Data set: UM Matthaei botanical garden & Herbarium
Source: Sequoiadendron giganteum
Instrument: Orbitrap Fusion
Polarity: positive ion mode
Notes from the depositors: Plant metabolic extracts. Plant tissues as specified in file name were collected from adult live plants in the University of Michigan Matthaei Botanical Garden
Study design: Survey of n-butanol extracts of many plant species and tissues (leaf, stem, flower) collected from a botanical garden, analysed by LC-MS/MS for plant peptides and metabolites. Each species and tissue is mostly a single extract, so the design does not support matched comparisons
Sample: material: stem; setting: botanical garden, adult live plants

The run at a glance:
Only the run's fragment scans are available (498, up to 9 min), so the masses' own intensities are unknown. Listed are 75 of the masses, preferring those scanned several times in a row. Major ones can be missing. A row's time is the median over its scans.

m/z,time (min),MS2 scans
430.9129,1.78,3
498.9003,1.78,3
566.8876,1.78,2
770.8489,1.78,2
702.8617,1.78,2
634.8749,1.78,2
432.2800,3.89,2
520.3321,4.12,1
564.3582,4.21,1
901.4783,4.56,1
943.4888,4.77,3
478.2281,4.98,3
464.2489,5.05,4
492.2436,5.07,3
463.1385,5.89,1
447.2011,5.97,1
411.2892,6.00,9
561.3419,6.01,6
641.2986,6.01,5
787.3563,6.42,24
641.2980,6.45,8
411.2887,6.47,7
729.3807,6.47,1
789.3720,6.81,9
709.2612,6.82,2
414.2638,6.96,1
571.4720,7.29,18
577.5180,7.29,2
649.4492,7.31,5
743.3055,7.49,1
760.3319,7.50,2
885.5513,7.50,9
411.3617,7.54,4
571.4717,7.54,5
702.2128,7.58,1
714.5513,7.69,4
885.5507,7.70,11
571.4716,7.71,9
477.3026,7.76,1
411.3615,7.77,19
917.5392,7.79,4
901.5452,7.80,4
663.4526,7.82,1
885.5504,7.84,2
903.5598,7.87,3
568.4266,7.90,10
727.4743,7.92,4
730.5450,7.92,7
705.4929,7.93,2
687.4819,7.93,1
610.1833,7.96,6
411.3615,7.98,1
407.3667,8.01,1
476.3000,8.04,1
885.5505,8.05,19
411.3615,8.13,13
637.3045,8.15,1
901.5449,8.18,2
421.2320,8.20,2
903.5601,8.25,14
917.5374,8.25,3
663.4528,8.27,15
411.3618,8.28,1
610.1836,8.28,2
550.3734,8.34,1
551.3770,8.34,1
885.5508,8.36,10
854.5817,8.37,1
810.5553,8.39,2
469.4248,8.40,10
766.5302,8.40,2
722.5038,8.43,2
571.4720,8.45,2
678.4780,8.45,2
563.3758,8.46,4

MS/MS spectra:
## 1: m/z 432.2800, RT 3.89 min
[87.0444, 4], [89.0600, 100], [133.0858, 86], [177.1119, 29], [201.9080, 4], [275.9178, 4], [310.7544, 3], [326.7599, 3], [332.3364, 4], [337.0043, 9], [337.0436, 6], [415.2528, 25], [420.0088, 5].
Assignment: Likely Nonaethylene glycol, OCCOCCOCCOCCOCCOCCOCCOCCOCCO (C18H38O10, [M+NH4]+). Likely class: Organooxygen compounds.
Assigned peaks: 415.2528 = C18H39O10+ (NH3 lost) | 177.1119 = C8H17O4+ | 133.0858 = C6H13O3+ | 89.0600 = C4H9O2+ | 87.0444 = C4H7O2+
Chance of each structure for C18H38O10 [M+NH4]+: Nonaethylene glycol, OCCOCCOCCOCCOCCOCCOCCOCCOCCO: 86% | none of these: 14%

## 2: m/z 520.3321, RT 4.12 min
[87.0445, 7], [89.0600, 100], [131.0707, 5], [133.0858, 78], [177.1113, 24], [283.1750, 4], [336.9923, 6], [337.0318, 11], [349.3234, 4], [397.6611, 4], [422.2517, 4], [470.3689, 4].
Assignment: C22H46O12, [M+NH4]+: undecaethylene glycol or an isomer (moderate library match). OCCOCCOCCOCCOCCOCCOCCOCCOCCOCCOCCO. Compound class: Organic oxygen compounds > Organooxygen compounds.
Assigned peaks: 133.0858 = C6H13O3+ | 131.0707 = C6H11O3+ | 89.0600 = C4H9O2+ | 87.0445 = C4H7O2+

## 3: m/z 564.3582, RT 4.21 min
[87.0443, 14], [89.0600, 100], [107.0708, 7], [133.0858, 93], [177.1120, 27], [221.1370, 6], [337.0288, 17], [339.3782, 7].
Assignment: C24H50O13, seen as [M+NH4]+; assigned to dodecaethylene glycol, OCCOCCOCCOCCOCCOCCOCCOCCOCCOCCOCCOCCO. Likely class: Organooxygen compounds.
Assigned peaks: 177.1120 = C8H17O4+ | 133.0858 = C6H13O3+ | 107.0708 = C4H11O3+ | 89.0600 = C4H9O2+ | 87.0443 = C4H7O2+
Chance of each structure for C24H50O13 [M+NH4]+: dodecaethylene glycol, OCCOCCOCCOCCOCCOCCOCCOCCOCCOCCOCCOCCO: 96% | none of these: 4%

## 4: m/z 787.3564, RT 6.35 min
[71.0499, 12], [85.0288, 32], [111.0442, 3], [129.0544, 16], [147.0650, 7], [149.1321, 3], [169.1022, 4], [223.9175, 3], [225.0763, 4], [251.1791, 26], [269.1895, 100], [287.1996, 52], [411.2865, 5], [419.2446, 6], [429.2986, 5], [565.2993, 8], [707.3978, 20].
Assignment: C38H59O15S+; most likely C38H58O15S as [M+H]+. No structure assigned. Likely class: Steroids and steroid derivatives.
Assigned peaks: 707.3978 = C38H59O12+ (SO3 lost) | 565.2993 = C30H45O10+ | 429.2986 = C27H41O4+ | 287.1996 = C19H27O2+ | 269.1895 = C19H25O+ | 251.1791 = C19H23+ | 225.0763 = C11H13O5+ | 147.0650 = C6H11O4+ | 129.0544 = C6H9O3+ | 85.0288 = C4H5O2+ | 71.0499 = C4H7O+
Chance of each structure for C38H58O15S [M+H]+: C=C1CCC2(OC1)OC1CC3C4CC=C5CC(O)CC(OC6OCC(OS(=O)(=O)O)C(O)C6OC6OC(C)C(O)C(O)C6O)C5(C)C4CCC3(C)C1C2C: 43% | C=C1COC2(CC1O)OC1CC3C4CC=C5CC(O)CC(OC6OCC(S(=O)(=O)O)C(O)C6OC6OC(C)C(O)C(O)C6O)C5(C)C4CCC3(C)C1C2C: 3% | none of these: 54%

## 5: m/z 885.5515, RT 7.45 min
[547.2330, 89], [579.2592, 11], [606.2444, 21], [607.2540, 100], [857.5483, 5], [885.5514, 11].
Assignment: Tentatively Pheophytin-b, C=Cc1c(C)c2cc3nc(c4c5[nH]c(cc6nc(cc1[nH]2)C(C=O)=C6CC)c(C)c5C(=O)C4C(=O)OC)C(CCC(=O)OCC=C(C)CCCC(C)CCCC(C)CCCC(C)C)C3C or a related isomer (C55H72N4O6, [M+H]+). Likely class: Tetrapyrroles and derivatives.
Assigned peaks: 885.5514 = C55H73N4O6+ precursor | 607.2540 = C35H35N4O6+ | 579.2592 = C34H35N4O5+ | 547.2330 = C33H31N4O4+

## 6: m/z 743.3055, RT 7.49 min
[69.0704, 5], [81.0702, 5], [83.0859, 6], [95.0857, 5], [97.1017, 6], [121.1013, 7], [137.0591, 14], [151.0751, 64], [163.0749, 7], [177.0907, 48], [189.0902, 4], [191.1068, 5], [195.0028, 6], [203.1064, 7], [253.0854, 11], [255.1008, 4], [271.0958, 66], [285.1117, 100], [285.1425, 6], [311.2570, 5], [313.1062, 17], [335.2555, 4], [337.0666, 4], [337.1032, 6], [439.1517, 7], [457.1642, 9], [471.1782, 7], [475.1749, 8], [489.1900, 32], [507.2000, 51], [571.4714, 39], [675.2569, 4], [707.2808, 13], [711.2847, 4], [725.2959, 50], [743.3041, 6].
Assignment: Tentatively diarctigenin, COc1ccc(CC2COC(=O)C2Cc2cc(OC)c(O)c(-c3cc(CC4C(=O)OCC4Cc4ccc(OC)c(OC)c4)cc(OC)c3O)c2)cc1OC or a related isomer (C42H46O12, [M+H]+). Likely class: Furanoid lignans.
Assigned peaks: 743.3041 = C42H47O12+ precursor | 725.2959 = C42H45O11+ (H2O lost) | 675.2569 = C41H39O9+ | 507.2000 = C29H31O8+ | 489.1900 = C29H29O7+ | 475.1749 = C28H27O7+ | 471.1782 = C29H27O6+ | 457.1642 = C28H25O6+ | 313.1062 = C18H17O5+ | 311.2570 = C19H35O3+ | 285.1117 = C17H17O4+ | 271.0958 = C16H15O4+ | 253.0854 = C16H13O3+ | 203.1064 = C13H15O2+ | 191.1068 = C12H15O2+ | 177.0907 = C11H13O2+ | 163.0749 = C10H11O2+ | 151.0751 = C9H11O2+ | 137.0591 = C8H9O2+ | 121.1013 = C9H13+ | 97.1017 = C7H13+ | 95.0857 = C7H11+ | 83.0859 = C6H11+ | 81.0702 = C6H9+ | 69.0704 = C5H9+
Chance of each structure for C42H46O12 [M+H]+: diarctigenin, COc1ccc(CC2COC(=O)C2Cc2cc(OC)c(O)c(-c3cc(CC4C(=O)OCC4Cc4ccc(OC)c(OC)c4)cc(OC)c3O)c2)cc1OC: 42% | none of these: 58%

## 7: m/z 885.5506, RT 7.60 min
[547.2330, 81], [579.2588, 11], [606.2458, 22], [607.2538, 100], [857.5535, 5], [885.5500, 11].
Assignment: Tentatively Pheophytin-b, C=Cc1c(C)c2cc3nc(c4c5[nH]c(cc6nc(cc1[nH]2)C(C=O)=C6CC)c(C)c5C(=O)C4C(=O)OC)C(CCC(=O)OCC=C(C)CCCC(C)CCCC(C)CCCC(C)C)C3C or a related isomer (C55H72N4O6, [M+H]+). Likely class: Tetrapyrroles and derivatives.
Assigned peaks: 885.5500 = C55H73N4O6+ precursor | 607.2538 = C35H35N4O6+ | 606.2458 = C35H34N4O6+• | 579.2588 = C34H35N4O5+ | 547.2330 = C33H31N4O4+

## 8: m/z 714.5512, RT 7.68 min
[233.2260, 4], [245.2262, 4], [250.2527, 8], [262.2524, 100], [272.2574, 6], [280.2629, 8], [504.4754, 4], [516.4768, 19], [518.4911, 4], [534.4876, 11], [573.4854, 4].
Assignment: Tentatively the lipid HexCer 34:2;O3 (C40H75NO9, [M+H]+).
Assigned peaks: 534.4876 = C34H64NO3+ (C6H12O6 lost) | 518.4911 = C34H64NO2+ (C6H12O7 lost) | 516.4768 = C34H62NO2+ (C6H14O7 lost) | 280.2629 = C18H34NO+ | 272.2574 = C16H34NO2+ | 262.2524 = C18H32N+ | 250.2527 = C17H32N+ | 245.2262 = C18H29+

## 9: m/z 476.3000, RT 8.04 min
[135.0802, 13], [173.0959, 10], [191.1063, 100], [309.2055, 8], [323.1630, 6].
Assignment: Likely CCCCOCCOCC(O)COc1ccc(C(C)(C)c2ccc(OCC3CO3)cc2)cc1 (C27H38O6, [M+NH4]+). Likely class: Benzene and substituted derivatives.
Assigned peaks: 309.2055 = C18H29O4+ (C9H13NO2 lost) | 191.1063 = C12H15O2+ | 173.0959 = C12H13O+ | 135.0802 = C9H11O+
Chance of each structure for C27H38O6 [M+NH4]+: CCCCOCCOCC(O)COc1ccc(C(C)(C)c2ccc(OCC3CO3)cc2)cc1: 78% | none of these: 22%

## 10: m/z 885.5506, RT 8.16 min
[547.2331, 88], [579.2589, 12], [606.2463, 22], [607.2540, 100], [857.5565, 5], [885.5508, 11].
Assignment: Tentatively Pheophytin-b, C=Cc1c(C)c2cc3nc(c4c5[nH]c(cc6nc(cc1[nH]2)C(C=O)=C6CC)c(C)c5C(=O)C4C(=O)OC)C(CCC(=O)OCC=C(C)CCCC(C)CCCC(C)CCCC(C)C)C3C or a related isomer (C55H72N4O6, [M+H]+). Likely class: Tetrapyrroles and derivatives.
Assigned peaks: 885.5508 = C55H73N4O6+ precursor | 857.5565 = C54H73N4O5+ (CO lost) | 607.2540 = C35H35N4O6+ | 606.2463 = C35H34N4O6+• | 579.2589 = C34H35N4O5+ | 547.2331 = C33H31N4O4+

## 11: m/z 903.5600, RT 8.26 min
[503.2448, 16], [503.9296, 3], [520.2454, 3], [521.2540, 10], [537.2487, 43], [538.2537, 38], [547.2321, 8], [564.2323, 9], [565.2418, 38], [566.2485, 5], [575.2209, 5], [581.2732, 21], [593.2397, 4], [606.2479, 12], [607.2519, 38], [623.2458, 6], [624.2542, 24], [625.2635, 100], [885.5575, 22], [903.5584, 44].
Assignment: Tentatively C=Cc1c(C)c2cc3nc(c4c5nc(cc6[nH]c(cc1[nH]2)c(C)c6CC)C(C)=C5C(=O)OC4(O)C(=O)OC)C(CCC(=O)OCC=C(C)CCCC(C)CCCC(C)CCCC(C)C)C3C or a related isomer (C55H74N4O7, [M+H]+). Likely class: Tetrapyrroles and derivatives.
Assigned peaks: 903.5584 = C55H75N4O7+ precursor | 885.5575 = C55H73N4O6+ (H2O lost) | 625.2635 = C35H37N4O7+ | 606.2479 = C37H36NO7+ | 575.2209 = C35H31N2O6+ | 538.2537 = C29H36N3O7+ | 537.2487 = C32H33N4O4+

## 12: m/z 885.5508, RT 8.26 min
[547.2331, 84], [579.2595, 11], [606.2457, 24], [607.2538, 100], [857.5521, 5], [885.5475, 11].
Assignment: Tentatively Pheophytin-b, C=Cc1c(C)c2cc3nc(c4c5[nH]c(cc6nc(cc1[nH]2)C(C=O)=C6CC)c(C)c5C(=O)C4C(=O)OC)C(CCC(=O)OCC=C(C)CCCC(C)CCCC(C)CCCC(C)C)C3C or a related isomer (C55H72N4O6, [M+H]+). Likely class: Tetrapyrroles and derivatives.
Assigned peaks: 885.5475 = C55H73N4O6+ precursor | 607.2538 = C35H35N4O6+ | 606.2457 = C35H34N4O6+• | 579.2595 = C34H35N4O5+ | 547.2331 = C33H31N4O4+

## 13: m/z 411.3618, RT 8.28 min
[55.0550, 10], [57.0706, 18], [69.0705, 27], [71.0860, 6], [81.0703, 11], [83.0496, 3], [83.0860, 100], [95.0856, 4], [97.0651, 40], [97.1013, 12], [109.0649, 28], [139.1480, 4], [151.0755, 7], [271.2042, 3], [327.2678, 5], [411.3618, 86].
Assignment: Tentatively Stigmasta-4,22-dien-3-one, CCC(C=CC(C)C1CCC2C3CCC4=CC(=O)CCC4(C)C3CCC12C)C(C)C (C29H46O, [M+H]+). Likely class: Steroids and steroid derivatives.
Assigned peaks: 411.3618 = C29H47O+ precursor | 327.2678 = C23H35O+ (C6H12 lost) | 139.1480 = C10H19+ | 109.0649 = C7H9O+ | 97.1013 = C7H13+ | 97.0651 = C6H9O+ | 95.0856 = C7H11+ | 83.0860 = C6H11+ | 81.0703 = C6H9+ | 71.0860 = C5H11+ | 69.0705 = C5H9+ | 57.0706 = C4H9+ | 55.0550 = C4H7+
Chance of each structure for C29H46O [M+H]+: Stigmasta-4,22-dien-3-one, CCC(C=CC(C)C1CCC2C3CCC4=CC(=O)CCC4(C)C3CCC12C)C(C)C: 58% | none of these: 42%

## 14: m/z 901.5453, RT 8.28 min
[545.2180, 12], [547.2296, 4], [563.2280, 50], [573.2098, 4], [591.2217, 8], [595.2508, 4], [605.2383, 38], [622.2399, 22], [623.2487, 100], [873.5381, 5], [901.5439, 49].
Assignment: Tentatively C=CC1=C(C)C2=NC1=CC1=NC(=C(CC)C1=CO)C=c1[nH]c3c(c1C)C(=O)C(O)(C(=O)OC)C=3C1=NC(=C2)C(C)C1CCC(=O)OCC=C(C)CCCC(C)CCCC(C)CCCC(C)C or a related isomer (C55H72N4O7, [M+H]+).
Assigned peaks: 901.5439 = C55H73N4O7+ precursor | 623.2487 = C35H35N4O7+ | 622.2399 = C35H34N4O7+• | 605.2383 = C35H33N4O6+ | 591.2217 = C34H31N4O6+ | 563.2280 = C33H31N4O5+ | 545.2180 = C33H29N4O4+

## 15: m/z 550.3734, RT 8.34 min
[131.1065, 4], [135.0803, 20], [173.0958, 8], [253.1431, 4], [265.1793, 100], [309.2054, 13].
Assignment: Tentatively CCCCOCCOCC(O)COc1ccc(C(C)(C)c2ccc(OCC(O)COCCCC)cc2)cc1 (C31H48O7, [M+NH4]+). Likely class: Benzene and substituted derivatives.
Assigned peaks: 309.2054 = C18H29O4+ | 265.1793 = C16H25O3+ | 253.1431 = C14H21O4+ | 173.0958 = C12H13O+ | 135.0803 = C9H11O+
Chance of each structure for C31H48O7 [M+NH4]+: CCCCOCCOCC(O)COc1ccc(C(C)(C)c2ccc(OCC(O)COCCCC)cc2)cc1: 65% | CC(C)COCCOCC(O)COc1ccc(C(C)(C)c2ccc(OCC(O)COCC(C)C)cc2)cc1 (in silico): 3% | none of these: 32%

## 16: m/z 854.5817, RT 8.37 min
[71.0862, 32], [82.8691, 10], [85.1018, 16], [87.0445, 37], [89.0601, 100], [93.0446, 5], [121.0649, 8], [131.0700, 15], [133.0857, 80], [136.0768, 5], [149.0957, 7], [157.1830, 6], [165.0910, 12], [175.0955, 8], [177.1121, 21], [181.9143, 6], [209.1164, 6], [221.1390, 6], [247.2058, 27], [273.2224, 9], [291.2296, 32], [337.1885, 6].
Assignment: Tentatively CCCCCCCCCc1ccc(OCCOCCOCCOCCOCCOCCOCCOCCOCCOCCOCCOCCOCCOCCO)cc1 or a related isomer (C43H80O15, [M+NH4]+).
Assigned peaks: 273.2224 = C19H29O+ | 247.2058 = C17H27O+ | 221.1390 = C10H21O5+ | 209.1164 = C12H17O3+ | 177.1121 = C8H17O4+ | 165.0910 = C10H13O2+ | 149.0957 = C10H13O+ | 133.0857 = C6H13O3+ | 131.0700 = C6H11O3+ | 121.0649 = C8H9O+ | 89.0601 = C4H9O2+ | 87.0445 = C4H7O2+ | 85.1018 = C6H13+ | 71.0862 = C5H11+
Chance of each structure for C43H80O15 [M+NH4]+: CCCCCCCCCc1ccc(OCCOCCOCCOCCOCCOCCOCCOCCOCCOCCOCCOCCOCCOCCO)cc1: 33% | CCC(C)CCC(CC)c1ccc(OCCOCCOCCOCCOCCOCCOCCOCCOCCOCCOCCOCCOCCOCCO)cc1: 6% | CCCCCCC(C)(C)c1ccc(OCCOCCOCCOCCOCCOCCOCCOCCOCCOCCOCCOCCOCCOCCO)cc1: 4% | none of these: 57%

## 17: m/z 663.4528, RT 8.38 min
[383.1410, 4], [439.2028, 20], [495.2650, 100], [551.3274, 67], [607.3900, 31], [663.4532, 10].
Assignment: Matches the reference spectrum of Tris(2,4-di-tert-butylphenyl)phosphate. Formula C42H63O4P, ion [M+H]+, structure CC(C)(C)c1ccc(OP(=O)(Oc2ccc(C(C)(C)C)cc2C(C)(C)C)Oc2ccc(C(C)(C)C)cc2C(C)(C)C)c(C(C)(C)C)c1. Compound class: Organic phosphoric acids and derivatives.
Assigned peaks: 663.4532 = C42H64O4P+ precursor | 607.3900 = C38H56O4P+ (C4H8 lost) | 551.3274 = C34H48O4P+ (C8H16 lost) | 495.2650 = C30H40O4P+ (C12H24 lost) | 439.2028 = C26H32O4P+ | 383.1410 = C22H24O4P+

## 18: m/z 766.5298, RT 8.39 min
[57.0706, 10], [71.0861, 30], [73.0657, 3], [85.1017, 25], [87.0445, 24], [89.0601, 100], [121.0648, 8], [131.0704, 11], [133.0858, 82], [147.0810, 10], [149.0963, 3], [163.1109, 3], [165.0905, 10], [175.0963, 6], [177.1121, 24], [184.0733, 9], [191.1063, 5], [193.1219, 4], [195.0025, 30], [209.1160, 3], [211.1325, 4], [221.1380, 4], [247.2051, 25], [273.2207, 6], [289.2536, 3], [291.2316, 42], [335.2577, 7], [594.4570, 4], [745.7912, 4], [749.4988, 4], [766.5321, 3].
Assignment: Tentatively CCCCCCCCCc1ccc(OCCOCCOCCOCCOCCOCCOCCOCCOCCOCCOCCOCCO)cc1 or a related isomer (C39H72O13, [M+NH4]+).
Assigned peaks: 766.5321 = C39H76NO13+ precursor | 594.4570 = C31H64NO9+ (C8H12O4 lost) | 335.2577 = C21H35O3+ | 291.2316 = C19H31O2+ | 273.2207 = C19H29O+ | 247.2051 = C17H27O+ | 193.1219 = C12H17O2+ | 191.1063 = C12H15O2+ | 177.1121 = C8H17O4+ | 175.0963 = C8H15O4+ | 165.0905 = C10H13O2+ | 147.0810 = C10H11O+ | 133.0858 = C6H13O3+ | 131.0704 = C6H11O3+ | 121.0648 = C8H9O+ | 89.0601 = C4H9O2+ | 87.0445 = C4H7O2+ | 85.1017 = C6H13+ | 71.0861 = C5H11+ | 57.0706 = C4H9+
Chance of each structure for C39H72O13 [M+NH4]+: CCCCCCCCCc1ccc(OCCOCCOCCOCCOCCOCCOCCOCCOCCOCCOCCOCCO)cc1: 33% | CCCCCCC(C)(C)c1ccc(OCCOCCOCCOCCOCCOCCOCCOCCOCCOCCOCCOCCO)cc1: 4% | none of these: 63%

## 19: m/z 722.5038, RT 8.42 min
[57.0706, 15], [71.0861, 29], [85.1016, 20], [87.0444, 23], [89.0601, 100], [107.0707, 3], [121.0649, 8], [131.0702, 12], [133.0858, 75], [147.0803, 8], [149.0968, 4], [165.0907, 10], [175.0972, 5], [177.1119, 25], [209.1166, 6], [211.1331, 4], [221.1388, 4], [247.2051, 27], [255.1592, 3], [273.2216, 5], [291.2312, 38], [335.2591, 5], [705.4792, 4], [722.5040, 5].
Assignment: Tentatively CCCCCCCCCc1ccc(OCCOCCOCCOCCOCCOCCOCCOCCOCCOCCOCCO)cc1 or a related isomer (C37H68O12, [M+NH4]+). Likely class: Phenol ethers.
Assigned peaks: 722.5040 = C37H72NO12+ precursor | 335.2591 = C21H35O3+ | 291.2312 = C19H31O2+ | 273.2216 = C19H29O+ | 247.2051 = C17H27O+ | 209.1166 = C12H17O3+ | 177.1119 = C8H17O4+ | 175.0972 = C8H15O4+ | 165.0907 = C10H13O2+ | 147.0803 = C10H11O+ | 133.0858 = C6H13O3+ | 131.0702 = C6H11O3+ | 121.0649 = C8H9O+ | 89.0601 = C4H9O2+ | 87.0444 = C4H7O2+ | 85.1016 = C6H13+ | 71.0861 = C5H11+ | 57.0706 = C4H9+
Chance of each structure for C37H68O12 [M+NH4]+: CCCCCCCCCc1ccc(OCCOCCOCCOCCOCCOCCOCCOCCOCCOCCOCCO)cc1: 37% | CCCCCCC(C)(C)c1ccc(OCCOCCOCCOCCOCCOCCOCCOCCOCCOCCOCCO)cc1: 11% | CCC(C)CCC(CC)c1ccc(OCCOCCOCCOCCOCCOCCOCCOCCOCCOCCOCCO)cc1: 6% | none of these: 46%

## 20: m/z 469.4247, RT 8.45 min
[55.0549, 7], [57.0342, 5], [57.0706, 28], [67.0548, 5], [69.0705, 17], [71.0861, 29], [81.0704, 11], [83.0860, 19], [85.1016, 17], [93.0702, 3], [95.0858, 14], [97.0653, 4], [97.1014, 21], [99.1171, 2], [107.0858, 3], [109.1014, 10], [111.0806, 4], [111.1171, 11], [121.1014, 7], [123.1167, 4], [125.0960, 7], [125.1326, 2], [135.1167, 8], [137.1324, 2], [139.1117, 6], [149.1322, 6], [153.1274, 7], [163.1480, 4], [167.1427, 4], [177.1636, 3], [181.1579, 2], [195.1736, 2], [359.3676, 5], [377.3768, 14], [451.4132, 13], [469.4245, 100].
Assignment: Likely the lipid MG 26:1 (C29H56O4, [M+H]+).
Assigned peaks: 469.4245 = C29H57O4+ precursor | 451.4132 = C29H55O3+ (H2O lost) | 377.3768 = C26H49O+ (C3H8O3 lost) | 359.3676 = C26H47+ | 195.1736 = C13H23O+ | 177.1636 = C13H21+ | 167.1427 = C11H19O+ | 163.1480 = C12H19+ | 153.1274 = C10H17O+ | 149.1322 = C11H17+ | 139.1117 = C9H15O+ | 137.1324 = C10H17+ | 135.1167 = C10H15+ | 125.1326 = C9H17+ | 125.0960 = C8H13O+ | 123.1167 = C9H15+ | 121.1014 = C9H13+ | 111.1171 = C8H15+ | 111.0806 = C7H11O+ | 109.1014 = C8H13+ | 107.0858 = C8H11+ | 99.1171 = C7H15+ | 97.1014 = C7H13+ | 97.0653 = C6H9O+ | 95.0858 = C7H11+ | 93.0702 = C7H9+ | 85.1016 = C6H13+ | 83.0860 = C6H11+ | 81.0704 = C6H9+ | 71.0861 = C5H11+ | 69.0705 = C5H9+ | 67.0548 = C5H7+ | 57.0706 = C4H9+ | 57.0342 = C3H5O+ | 55.0549 = C4H7+

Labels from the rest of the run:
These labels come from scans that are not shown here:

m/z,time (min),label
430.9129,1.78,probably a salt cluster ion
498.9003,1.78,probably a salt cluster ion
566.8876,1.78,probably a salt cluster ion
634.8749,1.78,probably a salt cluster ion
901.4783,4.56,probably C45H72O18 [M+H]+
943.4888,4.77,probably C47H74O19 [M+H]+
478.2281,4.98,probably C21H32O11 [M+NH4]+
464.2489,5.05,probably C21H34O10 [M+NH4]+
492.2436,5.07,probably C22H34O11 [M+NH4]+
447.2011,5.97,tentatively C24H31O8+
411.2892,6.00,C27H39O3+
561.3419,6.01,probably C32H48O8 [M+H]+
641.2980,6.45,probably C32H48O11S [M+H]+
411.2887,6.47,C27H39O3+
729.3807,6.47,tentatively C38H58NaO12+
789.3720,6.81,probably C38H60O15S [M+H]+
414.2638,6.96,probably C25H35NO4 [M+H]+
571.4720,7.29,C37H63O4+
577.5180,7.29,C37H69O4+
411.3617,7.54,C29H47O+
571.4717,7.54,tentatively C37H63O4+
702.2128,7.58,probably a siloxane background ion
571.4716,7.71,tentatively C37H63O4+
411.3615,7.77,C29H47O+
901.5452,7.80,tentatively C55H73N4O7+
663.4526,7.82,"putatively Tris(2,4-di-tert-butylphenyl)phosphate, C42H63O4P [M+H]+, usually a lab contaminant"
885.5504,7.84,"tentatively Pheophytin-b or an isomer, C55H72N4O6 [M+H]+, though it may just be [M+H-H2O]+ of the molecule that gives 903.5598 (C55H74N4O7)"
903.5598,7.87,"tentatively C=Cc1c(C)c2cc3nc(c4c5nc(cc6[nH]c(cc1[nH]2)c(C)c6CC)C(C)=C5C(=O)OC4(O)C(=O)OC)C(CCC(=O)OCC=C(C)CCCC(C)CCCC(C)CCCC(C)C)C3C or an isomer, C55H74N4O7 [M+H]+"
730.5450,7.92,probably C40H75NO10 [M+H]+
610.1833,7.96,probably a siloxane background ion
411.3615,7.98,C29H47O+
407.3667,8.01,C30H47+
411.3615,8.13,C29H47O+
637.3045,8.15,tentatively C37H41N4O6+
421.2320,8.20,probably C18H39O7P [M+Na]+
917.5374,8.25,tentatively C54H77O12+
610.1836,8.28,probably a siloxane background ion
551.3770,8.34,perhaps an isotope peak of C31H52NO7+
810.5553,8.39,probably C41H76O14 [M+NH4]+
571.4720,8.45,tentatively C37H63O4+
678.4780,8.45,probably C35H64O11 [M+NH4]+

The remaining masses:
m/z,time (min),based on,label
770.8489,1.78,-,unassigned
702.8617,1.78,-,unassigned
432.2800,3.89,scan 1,"likely Nonaethylene glycol, C18H38O10 [M+NH4]+, usually a lab contaminant"
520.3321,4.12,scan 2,"tentatively undecaethylene glycol or an isomer, C22H46O12 [M+NH4]+, usually a lab contaminant"
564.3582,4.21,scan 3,"dodecaethylene glycol, C24H50O13 [M+NH4]+, usually a lab contaminant"
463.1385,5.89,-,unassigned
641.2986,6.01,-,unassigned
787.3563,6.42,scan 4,probably C38H58O15S [M+H]+
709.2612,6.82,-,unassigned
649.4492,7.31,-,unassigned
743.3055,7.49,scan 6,"tentatively diarctigenin or an isomer, C42H46O12 [M+H]+"
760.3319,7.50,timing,probably [M+NH4]+ of the molecule that gives 743.3055 (tentatively diarctigenin or an isomer)
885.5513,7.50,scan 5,"tentatively Pheophytin-b or an isomer, C55H72N4O6 [M+H]+"
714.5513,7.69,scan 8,"tentatively HexCer 34:2;O3, C40H75NO9 [M+H]+"
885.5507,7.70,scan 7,"tentatively Pheophytin-b or an isomer, C55H72N4O6 [M+H]+"
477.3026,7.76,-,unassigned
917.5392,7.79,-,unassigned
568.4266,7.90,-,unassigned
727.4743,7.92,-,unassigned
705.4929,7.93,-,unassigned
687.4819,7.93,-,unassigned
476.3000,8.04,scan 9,"likely CCCCOCCOCC(O)COc1ccc(C(C)(C)c2ccc(OCC3CO3)cc2)cc1, C27H38O6 [M+NH4]+, usually a lab contaminant"
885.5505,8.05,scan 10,"tentatively Pheophytin-b or an isomer, C55H72N4O6 [M+H]+"
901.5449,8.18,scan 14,"tentatively C=CC1=C(C)C2=NC1=CC1=NC(=C(CC)C1=CO)C=c1[nH]c3c(c1C)C(=O)C(O)(C(=O)OC)C=3C1=NC(=C2)C(C)C1CCC(=O)OCC=C(C)CCCC(C)CCCC(C)CCCC(C)C or an isomer, C55H72N4O7 [M+H]+"
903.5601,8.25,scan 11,"tentatively C=Cc1c(C)c2cc3nc(c4c5nc(cc6[nH]c(cc1[nH]2)c(C)c6CC)C(C)=C5C(=O)OC4(O)C(=O)OC)C(CCC(=O)OCC=C(C)CCCC(C)CCCC(C)CCCC(C)C)C3C or an isomer, C55H74N4O7 [M+H]+"
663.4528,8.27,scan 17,"putatively Tris(2,4-di-tert-butylphenyl)phosphate, C42H63O4P [M+H]+, usually a lab contaminant"
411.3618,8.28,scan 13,"tentatively Stigmasta-4,22-dien-3-one, C29H46O [M+H]+"
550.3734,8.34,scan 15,"tentatively CCCCOCCOCC(O)COc1ccc(C(C)(C)c2ccc(OCC(O)COCCCC)cc2)cc1, C31H48O7 [M+NH4]+, usually a lab contaminant"
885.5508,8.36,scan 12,"tentatively Pheophytin-b or an isomer, C55H72N4O6 [M+H]+"
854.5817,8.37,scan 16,"tentatively CCCCCCCCCc1ccc(OCCOCCOCCOCCOCCOCCOCCOCCOCCOCCOCCOCCOCCOCCO)cc1 or an isomer, C43H80O15 [M+NH4]+, usually a lab contaminant"
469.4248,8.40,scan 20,"likely MG 26:1, C29H56O4 [M+H]+"
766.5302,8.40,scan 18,"tentatively CCCCCCCCCc1ccc(OCCOCCOCCOCCOCCOCCOCCOCCOCCOCCOCCOCCO)cc1 or an isomer, C39H72O13 [M+NH4]+, usually a lab contaminant"
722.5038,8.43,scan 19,"tentatively CCCCCCCCCc1ccc(OCCOCCOCCOCCOCCOCCOCCOCCOCCOCCOCCO)cc1 or an isomer, C37H68O12 [M+NH4]+, usually a lab contaminant"
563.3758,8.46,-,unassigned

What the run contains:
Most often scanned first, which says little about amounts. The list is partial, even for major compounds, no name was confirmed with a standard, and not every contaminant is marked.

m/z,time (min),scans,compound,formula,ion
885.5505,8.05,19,tentatively Pheophytin-b or an isomer,C55H72N4O6,[M+H]+
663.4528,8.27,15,"putatively Tris(2,4-di-tert-butylphenyl)phosphate, usually a lab contaminant",C42H63O4P,[M+H]+
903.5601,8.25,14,tentatively C=Cc1c(C)c2cc3nc(c4c5nc(cc6[nH]c(cc1[nH]2)c(C)c6CC)C(C)=C5C(=O)OC4(O)C(=O)OC)C(CCC(=O)OCC=C(C)CCCC(C)CCCC(C)CCCC(C)C)C3C or an isomer,C55H74N4O7,[M+H]+
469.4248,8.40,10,likely MG 26:1,C29H56O4,[M+H]+
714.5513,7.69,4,tentatively HexCer 34:2;O3,C40H75NO9,[M+H]+
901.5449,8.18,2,tentatively C=CC1=C(C)C2=NC1=CC1=NC(=C(CC)C1=CO)C=c1[nH]c3c(c1C)C(=O)C(O)(C(=O)OC)C=3C1=NC(=C2)C(C)C1CCC(=O)OCC=C(C)CCCC(C)CCCC(C)CCCC(C)C or an isomer,C55H72N4O7,[M+H]+
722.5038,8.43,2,"tentatively CCCCCCCCCc1ccc(OCCOCCOCCOCCOCCOCCOCCOCCOCCOCCOCCO)cc1 or an isomer, usually a lab contaminant",C37H68O12,[M+NH4]+
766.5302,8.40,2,"tentatively CCCCCCCCCc1ccc(OCCOCCOCCOCCOCCOCCOCCOCCOCCOCCOCCOCCO)cc1 or an isomer, usually a lab contaminant",C39H72O13,[M+NH4]+
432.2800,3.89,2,"likely Nonaethylene glycol, usually a lab contaminant",C18H38O10,[M+NH4]+
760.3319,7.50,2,tentatively diarctigenin or an isomer,C42H46O12,probably [M+NH4]+
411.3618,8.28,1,"tentatively Stigmasta-4,22-dien-3-one",C29H46O,[M+H]+
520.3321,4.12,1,"tentatively undecaethylene glycol or an isomer, usually a lab contaminant",C22H46O12,[M+NH4]+
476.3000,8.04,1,"likely CCCCOCCOCC(O)COc1ccc(C(C)(C)c2ccc(OCC3CO3)cc2)cc1, usually a lab contaminant",C27H38O6,[M+NH4]+
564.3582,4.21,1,"dodecaethylene glycol, usually a lab contaminant",C24H50O13,[M+NH4]+
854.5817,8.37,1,"tentatively CCCCCCCCCc1ccc(OCCOCCOCCOCCOCCOCCOCCOCCOCCOCCOCCOCCOCCOCCO)cc1 or an isomer, usually a lab contaminant",C43H80O15,[M+NH4]+
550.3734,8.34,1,"tentatively CCCCOCCOCC(O)COc1ccc(C(C)(C)c2ccc(OCC(O)COCCCC)cc2)cc1, usually a lab contaminant",C31H48O7,[M+NH4]+